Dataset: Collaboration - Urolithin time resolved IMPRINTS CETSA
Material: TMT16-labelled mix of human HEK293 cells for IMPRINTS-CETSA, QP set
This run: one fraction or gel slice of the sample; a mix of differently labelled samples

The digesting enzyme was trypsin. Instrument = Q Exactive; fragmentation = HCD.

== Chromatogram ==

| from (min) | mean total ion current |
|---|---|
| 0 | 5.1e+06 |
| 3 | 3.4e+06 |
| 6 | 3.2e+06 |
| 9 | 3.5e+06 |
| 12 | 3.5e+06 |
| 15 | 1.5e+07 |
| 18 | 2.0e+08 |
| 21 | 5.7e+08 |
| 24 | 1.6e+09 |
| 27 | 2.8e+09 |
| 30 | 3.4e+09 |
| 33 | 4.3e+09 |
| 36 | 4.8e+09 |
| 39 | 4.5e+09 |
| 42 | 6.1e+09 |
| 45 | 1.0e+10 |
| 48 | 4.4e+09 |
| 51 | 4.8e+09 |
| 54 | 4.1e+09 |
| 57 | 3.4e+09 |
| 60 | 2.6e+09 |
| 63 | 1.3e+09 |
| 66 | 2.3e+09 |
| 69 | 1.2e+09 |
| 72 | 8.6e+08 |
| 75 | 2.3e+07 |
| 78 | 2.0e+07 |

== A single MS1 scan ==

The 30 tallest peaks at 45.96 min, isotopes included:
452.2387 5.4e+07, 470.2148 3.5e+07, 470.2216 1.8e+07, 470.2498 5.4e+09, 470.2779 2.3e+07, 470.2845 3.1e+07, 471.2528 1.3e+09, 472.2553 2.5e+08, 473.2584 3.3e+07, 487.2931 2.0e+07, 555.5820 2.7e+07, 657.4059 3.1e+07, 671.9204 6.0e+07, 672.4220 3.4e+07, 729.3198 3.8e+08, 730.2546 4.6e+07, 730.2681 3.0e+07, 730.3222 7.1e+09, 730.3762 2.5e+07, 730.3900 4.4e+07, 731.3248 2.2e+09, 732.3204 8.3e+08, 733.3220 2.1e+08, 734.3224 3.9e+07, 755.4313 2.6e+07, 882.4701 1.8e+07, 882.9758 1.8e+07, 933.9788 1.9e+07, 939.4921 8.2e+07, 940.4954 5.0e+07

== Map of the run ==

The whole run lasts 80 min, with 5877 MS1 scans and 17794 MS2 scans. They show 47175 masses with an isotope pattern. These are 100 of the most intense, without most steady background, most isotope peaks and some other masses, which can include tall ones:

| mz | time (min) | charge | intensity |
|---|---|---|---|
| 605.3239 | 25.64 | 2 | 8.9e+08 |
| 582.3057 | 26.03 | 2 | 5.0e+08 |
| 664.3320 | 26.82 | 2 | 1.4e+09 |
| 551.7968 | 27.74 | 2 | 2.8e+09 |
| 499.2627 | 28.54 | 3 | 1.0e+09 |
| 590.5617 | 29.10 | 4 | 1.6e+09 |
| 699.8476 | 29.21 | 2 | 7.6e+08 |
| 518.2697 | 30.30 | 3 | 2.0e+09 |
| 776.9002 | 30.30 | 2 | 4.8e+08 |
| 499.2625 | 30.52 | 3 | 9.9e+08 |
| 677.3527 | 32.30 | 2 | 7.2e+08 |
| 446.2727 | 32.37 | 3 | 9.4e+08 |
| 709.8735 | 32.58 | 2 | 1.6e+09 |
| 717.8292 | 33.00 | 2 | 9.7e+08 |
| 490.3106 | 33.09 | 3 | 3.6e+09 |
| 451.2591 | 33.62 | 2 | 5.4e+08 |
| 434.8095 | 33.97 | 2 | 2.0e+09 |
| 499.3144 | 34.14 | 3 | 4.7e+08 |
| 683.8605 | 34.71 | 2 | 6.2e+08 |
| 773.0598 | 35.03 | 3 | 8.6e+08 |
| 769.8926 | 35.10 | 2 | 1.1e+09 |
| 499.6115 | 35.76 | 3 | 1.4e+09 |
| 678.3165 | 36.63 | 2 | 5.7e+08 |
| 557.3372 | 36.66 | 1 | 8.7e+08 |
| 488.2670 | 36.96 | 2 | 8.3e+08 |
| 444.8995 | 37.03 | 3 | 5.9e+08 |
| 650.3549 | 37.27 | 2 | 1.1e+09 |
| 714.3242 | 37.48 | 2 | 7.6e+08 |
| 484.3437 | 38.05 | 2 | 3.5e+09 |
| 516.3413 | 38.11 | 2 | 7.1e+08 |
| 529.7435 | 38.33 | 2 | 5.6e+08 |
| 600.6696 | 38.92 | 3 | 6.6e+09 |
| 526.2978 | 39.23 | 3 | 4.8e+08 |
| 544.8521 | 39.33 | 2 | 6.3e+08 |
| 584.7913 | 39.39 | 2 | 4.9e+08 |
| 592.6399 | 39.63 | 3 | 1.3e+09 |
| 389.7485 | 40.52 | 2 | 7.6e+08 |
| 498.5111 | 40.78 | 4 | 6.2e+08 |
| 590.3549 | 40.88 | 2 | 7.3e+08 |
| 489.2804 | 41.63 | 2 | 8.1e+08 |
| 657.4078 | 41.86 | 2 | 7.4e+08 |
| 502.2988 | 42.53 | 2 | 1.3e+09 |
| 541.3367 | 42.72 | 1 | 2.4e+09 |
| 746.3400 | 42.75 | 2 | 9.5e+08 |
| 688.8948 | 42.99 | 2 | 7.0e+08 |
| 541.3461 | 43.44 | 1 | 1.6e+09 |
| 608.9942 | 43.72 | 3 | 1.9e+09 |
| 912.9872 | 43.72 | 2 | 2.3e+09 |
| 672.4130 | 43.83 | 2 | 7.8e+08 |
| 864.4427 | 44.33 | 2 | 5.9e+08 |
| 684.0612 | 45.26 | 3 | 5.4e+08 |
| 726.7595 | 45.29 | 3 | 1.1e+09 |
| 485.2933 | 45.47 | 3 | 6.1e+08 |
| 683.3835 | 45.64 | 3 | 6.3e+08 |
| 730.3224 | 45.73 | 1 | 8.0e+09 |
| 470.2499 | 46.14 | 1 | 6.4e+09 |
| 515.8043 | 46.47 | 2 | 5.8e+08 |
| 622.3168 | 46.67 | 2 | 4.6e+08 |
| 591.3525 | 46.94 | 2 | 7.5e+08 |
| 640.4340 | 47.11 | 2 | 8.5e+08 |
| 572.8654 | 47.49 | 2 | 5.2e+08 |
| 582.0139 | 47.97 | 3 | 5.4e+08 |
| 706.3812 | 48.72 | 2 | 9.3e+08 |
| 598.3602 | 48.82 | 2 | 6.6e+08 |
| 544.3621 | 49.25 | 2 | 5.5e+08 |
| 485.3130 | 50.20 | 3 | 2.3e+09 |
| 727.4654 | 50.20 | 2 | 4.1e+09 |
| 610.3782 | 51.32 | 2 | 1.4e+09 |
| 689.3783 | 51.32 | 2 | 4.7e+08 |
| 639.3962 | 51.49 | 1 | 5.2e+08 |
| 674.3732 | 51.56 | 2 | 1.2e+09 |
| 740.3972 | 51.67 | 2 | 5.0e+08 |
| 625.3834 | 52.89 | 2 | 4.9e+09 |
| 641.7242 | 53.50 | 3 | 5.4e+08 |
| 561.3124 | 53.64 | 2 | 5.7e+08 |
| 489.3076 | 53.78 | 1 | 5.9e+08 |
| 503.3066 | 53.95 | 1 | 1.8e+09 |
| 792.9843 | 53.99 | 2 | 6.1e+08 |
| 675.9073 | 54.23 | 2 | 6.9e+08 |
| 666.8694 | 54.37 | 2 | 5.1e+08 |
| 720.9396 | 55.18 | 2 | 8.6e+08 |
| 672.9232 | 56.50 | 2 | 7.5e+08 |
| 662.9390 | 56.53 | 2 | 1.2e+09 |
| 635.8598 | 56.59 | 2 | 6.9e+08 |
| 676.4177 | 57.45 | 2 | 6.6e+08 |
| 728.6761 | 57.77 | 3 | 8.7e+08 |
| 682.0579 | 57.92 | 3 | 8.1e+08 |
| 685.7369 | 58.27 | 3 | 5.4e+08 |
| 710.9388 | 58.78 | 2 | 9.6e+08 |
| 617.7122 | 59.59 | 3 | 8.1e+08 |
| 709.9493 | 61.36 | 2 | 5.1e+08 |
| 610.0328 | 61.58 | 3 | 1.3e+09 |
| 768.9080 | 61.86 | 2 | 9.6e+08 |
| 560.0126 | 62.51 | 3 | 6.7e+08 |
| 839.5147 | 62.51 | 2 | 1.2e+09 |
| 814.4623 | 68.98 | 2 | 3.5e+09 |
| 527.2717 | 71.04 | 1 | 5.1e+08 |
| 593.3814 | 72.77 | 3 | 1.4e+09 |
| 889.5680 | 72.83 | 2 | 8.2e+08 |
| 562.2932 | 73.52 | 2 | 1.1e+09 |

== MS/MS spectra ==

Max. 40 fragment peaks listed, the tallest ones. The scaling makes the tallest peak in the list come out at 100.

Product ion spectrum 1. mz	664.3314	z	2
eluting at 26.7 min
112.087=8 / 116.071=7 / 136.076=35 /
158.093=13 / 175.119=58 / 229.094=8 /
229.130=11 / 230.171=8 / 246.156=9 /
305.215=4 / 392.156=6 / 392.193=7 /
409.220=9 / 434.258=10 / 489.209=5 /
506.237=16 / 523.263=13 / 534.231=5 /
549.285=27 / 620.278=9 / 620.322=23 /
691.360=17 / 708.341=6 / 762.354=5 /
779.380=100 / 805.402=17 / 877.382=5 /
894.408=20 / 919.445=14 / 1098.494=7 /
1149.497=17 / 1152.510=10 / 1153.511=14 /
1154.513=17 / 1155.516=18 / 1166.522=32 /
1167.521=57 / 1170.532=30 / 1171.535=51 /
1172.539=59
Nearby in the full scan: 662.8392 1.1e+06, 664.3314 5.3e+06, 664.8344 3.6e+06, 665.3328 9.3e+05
Peak identities: 175.119 -> y(1), 246.156 -> y(2), 409.220 -> y(3), 523.263 -> y(4), 708.341 -> y(6), 779.380 -> y(7), 894.408 -> y(8), 434.258 -> b(1), 549.285 -> b(2), 620.322 -> b(3), 691.360 -> b(4), 805.402 -> b(5), 919.445 -> b(6), 158.093 -> y(1)-NH3, 229.130 -> y(2)-NH3, 392.193 -> y(3)-NH3, 506.237 -> y(4)-NH3, 620.278 -> y(5)-NH3, 762.354 -> y(7)-NH3, 877.382 -> y(8)-NH3, 229.094 -> NN internal, 392.156 -> NNY internal, 112.087 -> imm(R-NH3), 136.076 -> imm(Y), 305.215 -> tag ion
Likeliest peptide: [TMTpro]-EDAANNYAR
Probability: 99%
From: Tubulin alpha-1B chain (TUBA1B, P68363) (or a close relative)

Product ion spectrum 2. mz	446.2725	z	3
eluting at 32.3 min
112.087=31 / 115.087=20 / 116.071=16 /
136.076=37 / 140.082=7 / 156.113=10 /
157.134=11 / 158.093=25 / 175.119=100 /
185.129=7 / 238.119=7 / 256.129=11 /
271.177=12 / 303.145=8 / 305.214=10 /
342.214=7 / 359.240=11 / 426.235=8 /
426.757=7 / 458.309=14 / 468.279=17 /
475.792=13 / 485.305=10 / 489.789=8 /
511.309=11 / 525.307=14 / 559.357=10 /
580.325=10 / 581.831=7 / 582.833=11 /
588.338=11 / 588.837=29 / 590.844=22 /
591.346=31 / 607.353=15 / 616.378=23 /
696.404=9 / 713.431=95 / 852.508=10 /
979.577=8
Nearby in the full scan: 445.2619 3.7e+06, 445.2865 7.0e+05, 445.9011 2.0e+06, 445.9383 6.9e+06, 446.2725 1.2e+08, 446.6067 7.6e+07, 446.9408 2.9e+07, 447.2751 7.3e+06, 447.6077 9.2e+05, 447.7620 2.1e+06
Peak identities: 175.119 -> y(1), 359.240 -> y(3), 458.309 -> y(4), 559.357 -> y(5), 616.378 -> y(6), 713.431 -> y(7), 468.279 -> b(1), 489.789 -> b(6)^2, 525.307 -> b(7)^2, 158.093 -> y(1)-NH3, 271.177 -> y(2)-NH3, 342.214 -> y(3)-NH3, 696.404 -> y(7)-NH3, 852.508 -> y(8)-NH3, 426.757 -> y(8)-NH3^2, 607.353 -> b(2)-NH3, 157.134 -> AL-CO internal, 185.129 -> AL internal, 238.119 -> PGT-H2O internal, 256.129 -> PGT internal, 426.235 -> PGTVA internal, 112.087 -> imm(R-NH3), 136.076 -> imm(Y), 305.214 -> tag ion
Likeliest peptide: [TMTpro]-YRPGTVALR
Probability: 99%
From: Histone H3.3 (H3-3A, P84243) (or a close relative)

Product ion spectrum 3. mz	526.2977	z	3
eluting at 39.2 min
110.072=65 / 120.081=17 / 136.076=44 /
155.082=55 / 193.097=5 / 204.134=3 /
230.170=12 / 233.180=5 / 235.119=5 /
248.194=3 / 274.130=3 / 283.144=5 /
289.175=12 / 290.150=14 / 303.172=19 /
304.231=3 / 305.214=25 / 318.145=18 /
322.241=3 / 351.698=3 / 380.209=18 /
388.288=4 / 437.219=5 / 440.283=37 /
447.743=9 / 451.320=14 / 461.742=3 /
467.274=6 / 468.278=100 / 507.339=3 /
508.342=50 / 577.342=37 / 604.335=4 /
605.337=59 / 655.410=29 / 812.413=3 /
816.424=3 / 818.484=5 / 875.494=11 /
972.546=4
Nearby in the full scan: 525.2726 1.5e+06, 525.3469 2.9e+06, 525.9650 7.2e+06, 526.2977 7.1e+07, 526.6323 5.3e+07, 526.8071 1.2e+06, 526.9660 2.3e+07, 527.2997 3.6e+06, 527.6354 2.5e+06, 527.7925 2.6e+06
Peak identities: 451.320 -> y(1), 508.342 -> y(2), 655.410 -> y(3), 875.494 -> y(5), 972.546 -> y(6), 468.278 -> b(1), 605.337 -> b(2), 303.172 -> b(2)^2, 351.698 -> b(3)^2, 380.209 -> b(4)^2, 461.742 -> b(5)^2, 440.283 -> a(1), 577.342 -> a(2), 155.082 -> PG internal, 235.119 -> HP internal, 318.145 -> PGY internal, 110.072 -> imm(H), 120.081 -> imm(F), 136.076 -> imm(Y), 305.214 -> tag ion
Likeliest peptide: [TMTpro]-YHPGYFGK[TMTpro]
Probability: 99%
From: Large ribosomal subunit protein uL15 (RPL27A, P46776)

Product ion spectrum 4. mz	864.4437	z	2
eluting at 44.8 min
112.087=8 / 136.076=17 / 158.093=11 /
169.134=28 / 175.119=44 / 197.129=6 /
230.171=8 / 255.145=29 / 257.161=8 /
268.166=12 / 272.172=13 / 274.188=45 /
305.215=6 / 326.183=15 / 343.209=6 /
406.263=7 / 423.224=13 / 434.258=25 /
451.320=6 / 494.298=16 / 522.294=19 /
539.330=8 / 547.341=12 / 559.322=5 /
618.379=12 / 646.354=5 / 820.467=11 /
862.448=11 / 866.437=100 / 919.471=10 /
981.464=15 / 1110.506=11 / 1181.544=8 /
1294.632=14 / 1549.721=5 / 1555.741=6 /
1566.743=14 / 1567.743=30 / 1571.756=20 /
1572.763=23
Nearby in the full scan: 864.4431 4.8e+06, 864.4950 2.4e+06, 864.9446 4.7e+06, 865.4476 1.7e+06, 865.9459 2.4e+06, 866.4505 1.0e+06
Peak identities: 175.119 -> y(1), 274.188 -> y(2), 559.322 -> y(5), 646.354 -> y(6), 866.437 -> y(8), 981.464 -> y(9), 1110.506 -> y(10), 1181.544 -> y(11), 1294.632 -> y(12), 434.258 -> b(1), 547.341 -> b(2), 618.379 -> b(3), 862.448 -> b(5), 919.471 -> b(6), 158.093 -> y(1)-NH3, 257.161 -> y(2)-NH3, 406.263 -> a(1), 112.087 -> imm(R-NH3), 136.076 -> imm(Y), 305.215 -> tag ion
Likeliest peptide: [TMTpro]-ELAEDGYSGVEVR
Probability: 99%
From: Small ribosomal subunit protein uS3 (RPS3, P23396)

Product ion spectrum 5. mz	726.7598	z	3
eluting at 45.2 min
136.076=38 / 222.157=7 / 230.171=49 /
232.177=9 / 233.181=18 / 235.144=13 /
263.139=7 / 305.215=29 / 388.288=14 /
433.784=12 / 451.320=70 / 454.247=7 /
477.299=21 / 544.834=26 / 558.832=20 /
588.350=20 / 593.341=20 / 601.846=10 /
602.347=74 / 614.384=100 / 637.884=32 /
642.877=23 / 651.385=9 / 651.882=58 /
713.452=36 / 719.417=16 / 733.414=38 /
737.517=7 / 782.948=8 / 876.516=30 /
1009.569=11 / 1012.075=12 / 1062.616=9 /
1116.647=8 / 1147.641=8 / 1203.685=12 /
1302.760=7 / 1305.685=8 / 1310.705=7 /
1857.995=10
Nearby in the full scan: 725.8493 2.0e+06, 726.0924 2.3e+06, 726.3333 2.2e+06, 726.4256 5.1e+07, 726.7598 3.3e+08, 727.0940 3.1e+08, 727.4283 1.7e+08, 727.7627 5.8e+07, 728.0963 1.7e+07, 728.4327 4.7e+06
Peak identities: 451.320 -> y(1), 614.384 -> y(2), 713.452 -> y(3), 876.516 -> y(4), 1062.616 -> y(6), 737.517 -> b(1), 433.784 -> b(2)^2, 477.299 -> b(3)^2, 1116.647 -> b(4), 558.832 -> b(4)^2, 1203.685 -> b(5), 602.347 -> b(5)^2, 1302.760 -> b(6), 651.882 -> b(6)^2, 733.414 -> b(7)^2, 782.948 -> b(8)^2, 593.341 -> b(5)-H2O^2, 642.877 -> b(6)-H2O^2, 235.144 -> VY-CO internal, 263.139 -> VY internal, 136.076 -> imm(Y), 305.215 -> tag ion
Likeliest peptide: [TMTpro]-K[TMTpro]ESYSVYVYK[TMTpro]
Probability: 99%
From: Histone H2B type 1-D (H2BC5, P58876) (or a close relative)

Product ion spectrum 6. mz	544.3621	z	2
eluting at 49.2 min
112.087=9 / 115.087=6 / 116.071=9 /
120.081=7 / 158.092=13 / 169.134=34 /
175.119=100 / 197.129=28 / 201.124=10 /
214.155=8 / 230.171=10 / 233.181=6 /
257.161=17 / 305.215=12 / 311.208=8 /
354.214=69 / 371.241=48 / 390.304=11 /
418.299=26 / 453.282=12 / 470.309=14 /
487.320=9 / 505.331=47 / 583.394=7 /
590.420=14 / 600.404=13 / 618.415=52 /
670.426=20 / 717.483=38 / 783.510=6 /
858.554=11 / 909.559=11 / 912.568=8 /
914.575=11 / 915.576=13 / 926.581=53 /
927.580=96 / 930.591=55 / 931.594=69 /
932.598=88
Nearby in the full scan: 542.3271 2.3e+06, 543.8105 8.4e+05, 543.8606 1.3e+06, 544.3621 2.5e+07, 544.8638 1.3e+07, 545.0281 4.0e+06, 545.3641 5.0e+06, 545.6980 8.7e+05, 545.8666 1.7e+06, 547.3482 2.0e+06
Peak identities: 175.119 -> y(1), 371.241 -> y(3), 470.309 -> y(4), 583.394 -> y(5), 670.426 -> y(6), 418.299 -> b(1), 505.331 -> b(2), 618.415 -> b(3), 717.483 -> b(4), 158.092 -> y(1)-NH3, 257.161 -> y(2)-NH3, 354.214 -> y(3)-NH3, 453.282 -> y(4)-NH3, 487.320 -> b(2)-H2O, 600.404 -> b(3)-H2O, 390.304 -> a(1), 590.420 -> a(3), 169.134 -> VP-CO internal, 197.129 -> VP internal, 201.124 -> SI internal, 112.087 -> imm(R-NH3), 305.215 -> tag ion
Likeliest peptide: [TMTpro]-LSIVPVR
Probability: 98%
From: Small ribosomal subunit protein uS5 (RPS2, P15880)

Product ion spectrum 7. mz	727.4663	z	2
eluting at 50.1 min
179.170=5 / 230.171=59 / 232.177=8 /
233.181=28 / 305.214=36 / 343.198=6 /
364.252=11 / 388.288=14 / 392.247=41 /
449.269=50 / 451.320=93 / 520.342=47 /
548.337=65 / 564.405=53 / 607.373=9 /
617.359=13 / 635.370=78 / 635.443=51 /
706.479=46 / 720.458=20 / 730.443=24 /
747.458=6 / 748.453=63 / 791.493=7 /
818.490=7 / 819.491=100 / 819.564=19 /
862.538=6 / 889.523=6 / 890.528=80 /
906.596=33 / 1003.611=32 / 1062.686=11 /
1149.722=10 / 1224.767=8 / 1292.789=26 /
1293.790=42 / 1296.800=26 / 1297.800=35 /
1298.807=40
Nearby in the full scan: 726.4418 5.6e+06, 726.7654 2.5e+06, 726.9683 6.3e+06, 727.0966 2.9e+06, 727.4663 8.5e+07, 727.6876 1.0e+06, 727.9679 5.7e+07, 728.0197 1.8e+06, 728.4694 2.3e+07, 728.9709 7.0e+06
Peak identities: 451.320 -> y(1), 564.405 -> y(2), 635.443 -> y(3), 706.479 -> y(4), 819.564 -> y(5), 906.596 -> y(6), 1062.686 -> y(8), 392.247 -> b(1), 449.269 -> b(2), 548.337 -> b(3), 635.370 -> b(4), 748.453 -> b(5), 819.491 -> b(6), 890.528 -> b(7), 1003.611 -> b(8), 617.359 -> b(4)-H2O, 730.443 -> b(5)-H2O, 364.252 -> a(1), 520.342 -> a(3), 607.373 -> a(4), 720.458 -> a(5), 791.493 -> a(6), 862.538 -> a(7), 343.198 -> SLAA internal, 305.214 -> tag ion
Likeliest peptide: [TMTpro]-SGVSLAALK[TMTpro]
Probability: 99%
From: Histone H1.4 (H1-4, P10412) (or a close relative)

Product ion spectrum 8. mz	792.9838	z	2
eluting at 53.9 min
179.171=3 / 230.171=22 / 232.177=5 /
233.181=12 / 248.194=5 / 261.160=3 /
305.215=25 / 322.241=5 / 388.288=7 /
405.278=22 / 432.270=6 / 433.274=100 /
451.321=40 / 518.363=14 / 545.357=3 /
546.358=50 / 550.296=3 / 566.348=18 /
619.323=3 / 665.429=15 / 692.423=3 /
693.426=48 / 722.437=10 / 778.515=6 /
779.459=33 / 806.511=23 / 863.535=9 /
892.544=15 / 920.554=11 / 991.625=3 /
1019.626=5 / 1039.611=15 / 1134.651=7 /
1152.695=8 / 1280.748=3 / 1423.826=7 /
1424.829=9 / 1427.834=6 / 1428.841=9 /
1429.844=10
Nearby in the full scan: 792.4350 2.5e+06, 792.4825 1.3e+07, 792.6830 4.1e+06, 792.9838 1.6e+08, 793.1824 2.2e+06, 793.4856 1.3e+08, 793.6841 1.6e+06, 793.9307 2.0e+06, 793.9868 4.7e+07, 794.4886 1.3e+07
Peak identities: 451.321 -> y(1), 566.348 -> y(2), 722.437 -> y(4), 779.459 -> y(5), 892.544 -> y(6), 1039.611 -> y(7), 1152.695 -> y(8), 433.274 -> b(1), 546.358 -> b(2), 693.426 -> b(3), 806.511 -> b(4), 863.535 -> b(5), 920.554 -> b(6), 1019.626 -> b(7), 1134.651 -> b(8), 405.278 -> a(1), 518.363 -> a(2), 665.429 -> a(3), 778.515 -> a(4), 991.625 -> a(7), 261.160 -> IF internal, 305.215 -> tag ion
Likeliest peptide: [TMTpro]-QIFLGGVDK[TMTpro]
Probability: 99%
From: ADP/ATP translocase 2 (SLC25A5, P05141) (or a close relative)

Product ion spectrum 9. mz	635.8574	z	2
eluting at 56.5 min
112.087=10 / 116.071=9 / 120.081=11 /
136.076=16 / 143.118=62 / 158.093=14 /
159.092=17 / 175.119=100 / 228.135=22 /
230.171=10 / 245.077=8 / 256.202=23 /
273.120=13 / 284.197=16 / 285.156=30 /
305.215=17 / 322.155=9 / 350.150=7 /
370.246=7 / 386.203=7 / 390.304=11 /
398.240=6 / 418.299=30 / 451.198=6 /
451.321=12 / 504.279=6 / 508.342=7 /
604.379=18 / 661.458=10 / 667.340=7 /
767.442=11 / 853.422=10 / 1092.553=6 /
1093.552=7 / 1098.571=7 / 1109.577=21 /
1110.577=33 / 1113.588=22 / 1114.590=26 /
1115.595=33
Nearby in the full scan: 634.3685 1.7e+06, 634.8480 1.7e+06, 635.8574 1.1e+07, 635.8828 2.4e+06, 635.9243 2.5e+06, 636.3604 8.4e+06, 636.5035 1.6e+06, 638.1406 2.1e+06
Peak identities: 175.119 -> y(1), 504.279 -> y(4), 667.340 -> y(5), 853.422 -> y(6), 418.299 -> b(1), 604.379 -> b(2), 767.442 -> b(3), 158.093 -> y(1)-NH3, 273.120 -> y(2)-NH3, 386.203 -> y(3)-NH3, 390.304 -> a(1), 451.198 -> WYT internal, 112.087 -> imm(R-NH3), 136.076 -> imm(Y), 159.092 -> imm(W), 305.215 -> tag ion
Likeliest peptide: [TMTpro]-LWYTLDR
Probability: 95%
From: NADH-cytochrome b5 reductase 3 (CYB5R3, P00387) (or a close relative)

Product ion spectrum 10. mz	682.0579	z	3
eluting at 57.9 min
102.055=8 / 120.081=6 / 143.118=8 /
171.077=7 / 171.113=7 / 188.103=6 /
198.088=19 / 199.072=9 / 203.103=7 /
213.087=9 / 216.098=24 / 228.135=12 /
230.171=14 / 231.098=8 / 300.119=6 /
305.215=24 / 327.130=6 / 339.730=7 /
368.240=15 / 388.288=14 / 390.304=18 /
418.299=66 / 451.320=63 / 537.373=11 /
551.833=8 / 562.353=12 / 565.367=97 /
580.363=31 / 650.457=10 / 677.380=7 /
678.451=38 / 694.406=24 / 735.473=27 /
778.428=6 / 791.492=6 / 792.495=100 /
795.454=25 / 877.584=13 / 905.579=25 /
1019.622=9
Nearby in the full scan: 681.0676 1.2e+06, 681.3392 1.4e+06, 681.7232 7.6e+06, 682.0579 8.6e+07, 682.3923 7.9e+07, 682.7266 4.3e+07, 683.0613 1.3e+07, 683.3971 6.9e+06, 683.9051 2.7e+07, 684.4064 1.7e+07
Peak identities: 451.320 -> y(1), 580.363 -> y(2), 694.406 -> y(3), 795.454 -> y(4), 418.299 -> b(1), 565.367 -> b(2), 678.451 -> b(3), 735.473 -> b(4), 792.495 -> b(5), 905.579 -> b(6), 1019.622 -> b(7), 562.353 -> y(2)-H2O, 677.380 -> y(3)-NH3, 778.428 -> y(4)-NH3, 390.304 -> a(1), 537.373 -> a(2), 650.457 -> a(3), 877.584 -> a(6), 143.118 -> IG-CO internal, 171.113 -> IG internal, 188.103 -> NT-CO internal, 198.088 -> NT-H2O internal, 203.103 -> TE-CO internal, 213.087 -> TE-H2O internal, 216.098 -> NT internal, 228.135 -> LN internal, 231.098 -> TE internal, 102.055 -> imm(E), 120.081 -> imm(F), 305.215 -> tag ion
Likeliest peptide: [TMTpro]-LFIGGLNTETNEK[TMTpro]
Probability: 99%
From: RNA binding motif protein, X-linked-like-1 (RBMXL1, Q96E39) (or a close relative)

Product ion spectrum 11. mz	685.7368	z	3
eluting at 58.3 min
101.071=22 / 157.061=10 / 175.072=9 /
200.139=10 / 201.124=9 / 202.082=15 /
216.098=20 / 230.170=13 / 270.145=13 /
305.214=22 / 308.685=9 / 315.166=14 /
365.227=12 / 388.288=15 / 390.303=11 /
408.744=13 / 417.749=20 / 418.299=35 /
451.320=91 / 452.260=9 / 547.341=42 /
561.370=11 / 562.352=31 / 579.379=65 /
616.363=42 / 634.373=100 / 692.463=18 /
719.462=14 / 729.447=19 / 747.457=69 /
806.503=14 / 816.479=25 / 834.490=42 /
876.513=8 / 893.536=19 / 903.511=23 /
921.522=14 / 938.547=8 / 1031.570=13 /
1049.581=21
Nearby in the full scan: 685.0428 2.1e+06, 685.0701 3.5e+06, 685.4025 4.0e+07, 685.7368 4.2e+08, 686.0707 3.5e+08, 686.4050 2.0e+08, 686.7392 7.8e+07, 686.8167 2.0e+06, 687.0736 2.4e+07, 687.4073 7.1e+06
Peak identities: 451.320 -> y(1), 579.379 -> y(2), 692.463 -> y(3), 806.503 -> y(4), 893.536 -> y(5), 418.299 -> b(1), 547.341 -> b(2), 634.373 -> b(3), 747.457 -> b(4), 834.490 -> b(5), 921.522 -> b(6), 1049.581 -> b(7), 561.370 -> y(2)-H2O, 562.352 -> y(2)-NH3, 876.513 -> y(5)-NH3, 616.363 -> b(3)-H2O, 729.447 -> b(4)-H2O, 816.479 -> b(5)-H2O, 903.511 -> b(6)-H2O, 1031.570 -> b(7)-H2O, 390.303 -> a(1), 719.462 -> a(4), 157.061 -> SS-H2O internal, 175.072 -> SS internal, 201.124 -> SL internal, 202.082 -> SN internal, 216.098 -> SQ internal, 315.166 -> LSN internal, 101.071 -> imm(Q), 305.214 -> tag ion
Likeliest peptide: [TMTpro]-IESLSSQLSNLQK[TMTpro]
Probability: 99%
From: Lamin-B1 (LMNB1, P20700)

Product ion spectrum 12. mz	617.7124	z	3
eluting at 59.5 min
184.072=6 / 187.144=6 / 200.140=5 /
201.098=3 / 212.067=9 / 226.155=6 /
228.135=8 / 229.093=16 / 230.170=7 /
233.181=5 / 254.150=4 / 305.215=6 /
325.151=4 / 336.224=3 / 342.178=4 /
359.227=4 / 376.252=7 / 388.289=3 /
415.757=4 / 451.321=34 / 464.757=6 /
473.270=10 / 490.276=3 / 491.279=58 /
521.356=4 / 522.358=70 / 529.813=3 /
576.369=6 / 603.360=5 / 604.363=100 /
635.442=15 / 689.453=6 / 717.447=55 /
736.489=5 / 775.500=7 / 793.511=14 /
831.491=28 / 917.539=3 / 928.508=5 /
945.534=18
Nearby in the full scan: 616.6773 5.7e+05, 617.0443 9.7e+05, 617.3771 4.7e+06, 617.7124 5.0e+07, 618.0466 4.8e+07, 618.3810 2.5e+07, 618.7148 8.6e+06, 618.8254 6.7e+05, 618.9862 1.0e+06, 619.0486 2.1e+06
Peak identities: 451.321 -> y(1), 522.358 -> y(2), 635.442 -> y(3), 736.489 -> y(4), 793.511 -> y(5), 376.252 -> b(1), 491.279 -> b(2), 604.363 -> b(3), 717.447 -> b(4), 831.491 -> b(5), 945.534 -> b(6), 775.500 -> y(5)-H2O, 473.270 -> b(2)-H2O, 928.508 -> b(6)-NH3, 576.369 -> a(3), 689.453 -> a(4), 917.539 -> a(6), 200.140 -> IN-CO internal, 201.098 -> NN-CO internal, 228.135 -> IN internal, 229.093 -> NN internal, 342.178 -> INN internal, 305.215 -> tag ion
Likeliest peptide: [TMTpro]-ADLINNLGTIAK[TMTpro]
Probability: 99%
From: Heat shock protein HSP 90-alpha (HSP90AA1, P07900) (or a close relative)

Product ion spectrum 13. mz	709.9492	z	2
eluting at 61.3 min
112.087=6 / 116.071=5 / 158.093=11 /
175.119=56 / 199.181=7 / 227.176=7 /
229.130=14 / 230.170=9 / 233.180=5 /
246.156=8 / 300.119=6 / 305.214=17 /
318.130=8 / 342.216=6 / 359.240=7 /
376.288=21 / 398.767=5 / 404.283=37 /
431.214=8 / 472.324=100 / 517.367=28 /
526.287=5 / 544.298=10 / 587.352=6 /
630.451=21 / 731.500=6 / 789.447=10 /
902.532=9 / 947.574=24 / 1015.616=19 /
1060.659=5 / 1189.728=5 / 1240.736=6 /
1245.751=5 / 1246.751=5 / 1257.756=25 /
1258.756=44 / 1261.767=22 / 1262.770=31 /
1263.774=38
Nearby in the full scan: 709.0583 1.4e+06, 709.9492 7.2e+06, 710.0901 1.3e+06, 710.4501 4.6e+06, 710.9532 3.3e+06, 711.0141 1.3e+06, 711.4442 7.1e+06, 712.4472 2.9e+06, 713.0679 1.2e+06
Peak identities: 175.119 -> y(1), 246.156 -> y(2), 359.240 -> y(3), 472.324 -> y(4), 587.352 -> y(5), 789.447 -> y(7), 902.532 -> y(8), 1015.616 -> y(9), 404.283 -> b(1), 517.367 -> b(2), 630.451 -> b(3), 731.500 -> b(4), 947.574 -> b(6), 1060.659 -> b(7), 158.093 -> y(1)-NH3, 229.130 -> y(2)-NH3, 342.216 -> y(3)-NH3, 376.288 -> a(1), 199.181 -> LI-CO internal, 227.176 -> LI internal, 300.119 -> TTD-H2O internal, 318.130 -> TTD internal, 431.214 -> ITTD internal, 112.087 -> imm(R-NH3), 305.214 -> tag ion
Likeliest peptide: [TMTpro]-VLITTDLLAR
Probability: 99%
From: Eukaryotic initiation factor 4A-I (EIF4A1, P60842) (or a close relative)

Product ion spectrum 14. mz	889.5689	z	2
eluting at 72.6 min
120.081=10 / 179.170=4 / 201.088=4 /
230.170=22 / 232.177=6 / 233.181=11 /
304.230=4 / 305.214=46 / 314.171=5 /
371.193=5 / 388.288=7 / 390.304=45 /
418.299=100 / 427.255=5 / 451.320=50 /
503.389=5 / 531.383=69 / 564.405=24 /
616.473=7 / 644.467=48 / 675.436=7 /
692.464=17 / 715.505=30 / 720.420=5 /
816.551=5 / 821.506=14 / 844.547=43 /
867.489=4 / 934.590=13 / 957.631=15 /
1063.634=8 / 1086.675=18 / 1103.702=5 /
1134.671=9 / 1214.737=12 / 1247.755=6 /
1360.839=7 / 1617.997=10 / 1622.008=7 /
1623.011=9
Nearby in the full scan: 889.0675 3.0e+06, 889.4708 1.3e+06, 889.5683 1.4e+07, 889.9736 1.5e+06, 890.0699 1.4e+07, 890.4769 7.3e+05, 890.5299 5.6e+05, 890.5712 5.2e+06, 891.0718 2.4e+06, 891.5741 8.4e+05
Peak identities: 451.320 -> y(1), 564.405 -> y(2), 692.464 -> y(3), 821.506 -> y(4), 934.590 -> y(5), 1063.634 -> y(6), 1134.671 -> y(7), 1247.755 -> y(8), 1360.839 -> y(9), 418.299 -> b(1), 531.383 -> b(2), 644.467 -> b(3), 715.505 -> b(4), 844.547 -> b(5), 957.631 -> b(6), 1086.675 -> b(7), 1214.737 -> b(8), 675.436 -> y(3)-NH3, 390.304 -> a(1), 503.389 -> a(2), 616.473 -> a(3), 816.551 -> a(5), 201.088 -> AE internal, 314.171 -> LAE internal, 371.193 -> LEQ internal, 427.255 -> LLAE internal, 305.214 -> tag ion
Likeliest peptide: [TMTpro]-ILLAELEQLK[TMTpro]
Probability: 99%
From: Vimentin (VIM, P08670)

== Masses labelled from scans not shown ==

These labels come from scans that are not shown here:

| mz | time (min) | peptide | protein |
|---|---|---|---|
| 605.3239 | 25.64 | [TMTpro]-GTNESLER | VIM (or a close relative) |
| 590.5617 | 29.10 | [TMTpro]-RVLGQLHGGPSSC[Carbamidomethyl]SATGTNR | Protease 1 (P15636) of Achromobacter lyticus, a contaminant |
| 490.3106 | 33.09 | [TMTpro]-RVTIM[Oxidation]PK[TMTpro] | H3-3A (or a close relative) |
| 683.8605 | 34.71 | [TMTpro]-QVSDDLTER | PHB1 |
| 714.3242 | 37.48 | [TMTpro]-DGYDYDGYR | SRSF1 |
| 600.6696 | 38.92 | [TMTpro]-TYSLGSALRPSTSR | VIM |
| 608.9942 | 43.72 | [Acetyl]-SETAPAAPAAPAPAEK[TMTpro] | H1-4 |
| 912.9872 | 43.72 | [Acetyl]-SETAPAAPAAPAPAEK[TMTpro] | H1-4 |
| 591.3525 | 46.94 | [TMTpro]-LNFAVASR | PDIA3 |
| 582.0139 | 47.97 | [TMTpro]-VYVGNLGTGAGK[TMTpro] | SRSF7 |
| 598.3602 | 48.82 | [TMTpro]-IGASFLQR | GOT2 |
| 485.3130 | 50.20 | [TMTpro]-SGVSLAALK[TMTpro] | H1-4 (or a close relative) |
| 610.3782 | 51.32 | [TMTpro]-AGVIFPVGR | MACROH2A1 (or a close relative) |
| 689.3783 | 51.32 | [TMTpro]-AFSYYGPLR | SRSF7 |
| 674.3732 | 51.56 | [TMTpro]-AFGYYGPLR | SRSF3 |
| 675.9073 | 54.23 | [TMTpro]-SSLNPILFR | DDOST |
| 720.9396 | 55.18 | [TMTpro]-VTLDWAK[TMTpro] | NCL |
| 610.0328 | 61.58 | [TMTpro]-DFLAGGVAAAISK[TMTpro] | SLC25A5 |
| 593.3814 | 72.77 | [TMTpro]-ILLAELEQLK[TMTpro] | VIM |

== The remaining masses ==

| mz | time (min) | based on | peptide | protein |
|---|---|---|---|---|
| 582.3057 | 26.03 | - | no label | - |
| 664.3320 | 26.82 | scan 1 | [TMTpro]-EDAANNYAR | TUBA1B (or a close relative) |
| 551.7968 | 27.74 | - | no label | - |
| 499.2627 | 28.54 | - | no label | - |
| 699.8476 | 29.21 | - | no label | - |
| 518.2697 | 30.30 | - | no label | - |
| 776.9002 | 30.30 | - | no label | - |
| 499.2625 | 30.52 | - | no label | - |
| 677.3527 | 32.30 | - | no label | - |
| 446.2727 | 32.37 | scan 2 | [TMTpro]-YRPGTVALR | H3-3A (or a close relative) |
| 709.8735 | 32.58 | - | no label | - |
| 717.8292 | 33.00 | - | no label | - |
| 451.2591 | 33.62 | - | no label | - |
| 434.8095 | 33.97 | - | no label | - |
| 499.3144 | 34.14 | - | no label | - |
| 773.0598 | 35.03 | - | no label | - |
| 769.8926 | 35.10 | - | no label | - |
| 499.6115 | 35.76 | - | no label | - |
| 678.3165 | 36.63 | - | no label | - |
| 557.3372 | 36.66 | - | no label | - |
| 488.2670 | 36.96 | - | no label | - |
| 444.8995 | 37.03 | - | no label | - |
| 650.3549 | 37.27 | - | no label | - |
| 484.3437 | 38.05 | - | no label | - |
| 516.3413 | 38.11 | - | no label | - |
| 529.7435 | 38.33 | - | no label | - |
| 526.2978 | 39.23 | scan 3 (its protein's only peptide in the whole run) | [TMTpro]-YHPGYFGK[TMTpro] | RPL27A (rests on one peptide) |
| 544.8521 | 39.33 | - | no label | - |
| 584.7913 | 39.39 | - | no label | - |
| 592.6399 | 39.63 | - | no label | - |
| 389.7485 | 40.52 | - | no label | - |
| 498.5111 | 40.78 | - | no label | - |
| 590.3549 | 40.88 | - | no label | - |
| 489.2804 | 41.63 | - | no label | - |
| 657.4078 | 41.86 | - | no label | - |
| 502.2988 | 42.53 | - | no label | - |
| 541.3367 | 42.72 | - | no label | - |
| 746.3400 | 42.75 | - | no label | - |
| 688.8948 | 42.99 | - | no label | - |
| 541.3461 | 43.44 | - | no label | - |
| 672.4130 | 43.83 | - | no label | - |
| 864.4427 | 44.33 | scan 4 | [TMTpro]-ELAEDGYSGVEVR | RPS3 |
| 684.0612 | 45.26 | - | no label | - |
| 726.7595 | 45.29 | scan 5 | [TMTpro]-K[TMTpro]ESYSVYVYK[TMTpro] | H2BC5 (or a close relative) |
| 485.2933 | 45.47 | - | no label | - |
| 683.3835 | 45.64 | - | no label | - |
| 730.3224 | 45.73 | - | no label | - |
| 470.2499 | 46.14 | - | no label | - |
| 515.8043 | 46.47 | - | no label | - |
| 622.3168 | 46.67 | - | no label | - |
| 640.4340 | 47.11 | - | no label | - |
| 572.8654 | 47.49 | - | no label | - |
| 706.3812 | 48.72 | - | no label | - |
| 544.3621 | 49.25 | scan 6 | [TMTpro]-LSIVPVR | RPS2 |
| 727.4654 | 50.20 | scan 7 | [TMTpro]-SGVSLAALK[TMTpro] | H1-4 (or a close relative) |
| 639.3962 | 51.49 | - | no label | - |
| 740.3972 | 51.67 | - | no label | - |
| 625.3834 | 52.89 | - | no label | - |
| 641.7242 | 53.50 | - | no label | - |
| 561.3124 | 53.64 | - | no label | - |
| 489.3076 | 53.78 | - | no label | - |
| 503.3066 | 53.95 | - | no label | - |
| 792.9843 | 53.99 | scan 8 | [TMTpro]-QIFLGGVDK[TMTpro] | SLC25A5 (or a close relative) |
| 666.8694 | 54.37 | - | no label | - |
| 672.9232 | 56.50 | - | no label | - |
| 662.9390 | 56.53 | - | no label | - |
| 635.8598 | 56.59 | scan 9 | [TMTpro]-LWYTLDR | CYB5R3 (or a close relative) |
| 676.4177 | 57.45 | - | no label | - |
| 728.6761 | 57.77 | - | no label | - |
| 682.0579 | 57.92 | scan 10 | [TMTpro]-LFIGGLNTETNEK[TMTpro] | RBMXL1 (or a close relative) |
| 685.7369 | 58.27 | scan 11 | [TMTpro]-IESLSSQLSNLQK[TMTpro] | LMNB1 |
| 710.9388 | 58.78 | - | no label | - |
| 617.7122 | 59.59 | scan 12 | [TMTpro]-ADLINNLGTIAK[TMTpro] | HSP90AA1 (or a close relative) |
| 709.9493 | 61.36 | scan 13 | [TMTpro]-VLITTDLLAR | EIF4A1 (or a close relative) |
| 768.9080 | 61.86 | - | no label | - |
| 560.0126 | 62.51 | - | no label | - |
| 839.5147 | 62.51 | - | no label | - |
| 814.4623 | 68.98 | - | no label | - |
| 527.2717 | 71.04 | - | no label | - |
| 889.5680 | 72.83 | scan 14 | [TMTpro]-ILLAELEQLK[TMTpro] | VIM |
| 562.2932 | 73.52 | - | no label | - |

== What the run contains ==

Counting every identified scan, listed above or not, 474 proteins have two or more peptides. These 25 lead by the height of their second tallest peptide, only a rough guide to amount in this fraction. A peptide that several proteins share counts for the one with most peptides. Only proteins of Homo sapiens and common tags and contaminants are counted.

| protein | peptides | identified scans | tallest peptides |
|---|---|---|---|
| Histone H1.4 (H1-4, P10412) | 3 | 7 | 4.1e+09 1.9e+09 1.7e+07 |
| Vimentin (VIM, P08670) | 12 | 25 | 6.6e+09 1.4e+09 1.0e+09 |
| Histone H3.3 (H3-3A, P84243) (or a close relative) | 4 | 5 | 3.6e+09 9.4e+08 3.1e+08 |
| ADP/ATP translocase 2 (SLC25A5, P05141) | 4 | 12 | 1.3e+09 6.1e+08 4.2e+06 |
| Dolichyl-diphosphooligosaccharide--protein glycosyltransferase 48 kDa subunit (DDOST, P39656) | 3 | 5 | 6.9e+08 5.9e+08 2.7e+07 |
| Serine/arginine-rich splicing factor 7 (SRSF7, Q16629) | 2 | 4 | 5.4e+08 4.7e+08 |
| Small ribosomal subunit protein uS3 (RPS3, P23396) | 4 | 8 | 5.9e+08 4.4e+08 3.8e+08 |
| Lamin-B1 (LMNB1, P20700) | 5 | 9 | 5.4e+08 4.1e+08 2.5e+07 |
| Large ribosomal subunit protein eL8 (RPL7A, P62424) | 5 | 10 | 3.8e+08 3.3e+08 1.8e+08 |
| Small ribosomal subunit protein uS4 (RPS9, P46781) | 4 | 6 | 4.5e+08 3.0e+08 2.2e+08 |
| Core histone macro-H2A.1 (MACROH2A1, O75367) | 5 | 8 | 1.4e+09 2.7e+08 1.7e+07 |
| Protease 1 (P15636, Achromobacter lyticus), a common contaminant | 9 | 13 | 1.6e+09 2.6e+08 1.9e+08 |
| Serine hydroxymethyltransferase, mitochondrial (SHMT2, P34897) | 2 | 3 | 3.7e+08 2.6e+08 |
| Small ribosomal subunit protein uS5 (RPS2, P15880) | 4 | 6 | 5.5e+08 2.2e+08 4.4e+07 |
| Alpha-actinin-4 (ACTN4, O43707) | 4 | 5 | 2.2e+08 2.0e+08 1.8e+07 |
| ATP-dependent RNA helicase DDX3X (DDX3X, O00571) | 4 | 6 | 2.2e+08 1.9e+08 5.4e+07 |
| Tubulin alpha-1B chain (TUBA1B, P68363) (or a close relative) | 9 | 16 | 1.4e+09 1.8e+08 5.5e+07 |
| Neutral alpha-glucosidase AB (GANAB, Q14697) | 4 | 5 | 2.2e+08 1.8e+08 1.0e+08 |
| Heat shock protein HSP 90-beta (HSP90AB1, P08238) | 3 | 5 | 3.8e+08 1.8e+08 1.7e+08 |
| Prohibitin 1 (PHB1, P35232) | 2 | 4 | 6.2e+08 1.8e+08 |
| Nucleolin (NCL, P19338) | 4 | 7 | 8.6e+08 1.7e+08 2.6e+07 |
| DNA topoisomerase 2-alpha (TOP2A, P11388) | 5 | 6 | 3.3e+08 1.6e+08 1.6e+07 |
| L-lactate dehydrogenase B chain (LDHB, P07195) | 2 | 4 | 3.6e+08 1.6e+08 |
| NADH-cytochrome b5 reductase 3 (CYB5R3, P00387) | 3 | 7 | 6.9e+08 1.5e+08 3.0e+07 |
| Large ribosomal subunit protein eL28 (RPL28, P46779) | 3 | 4 | 3.5e+08 1.5e+08 4.9e+06 |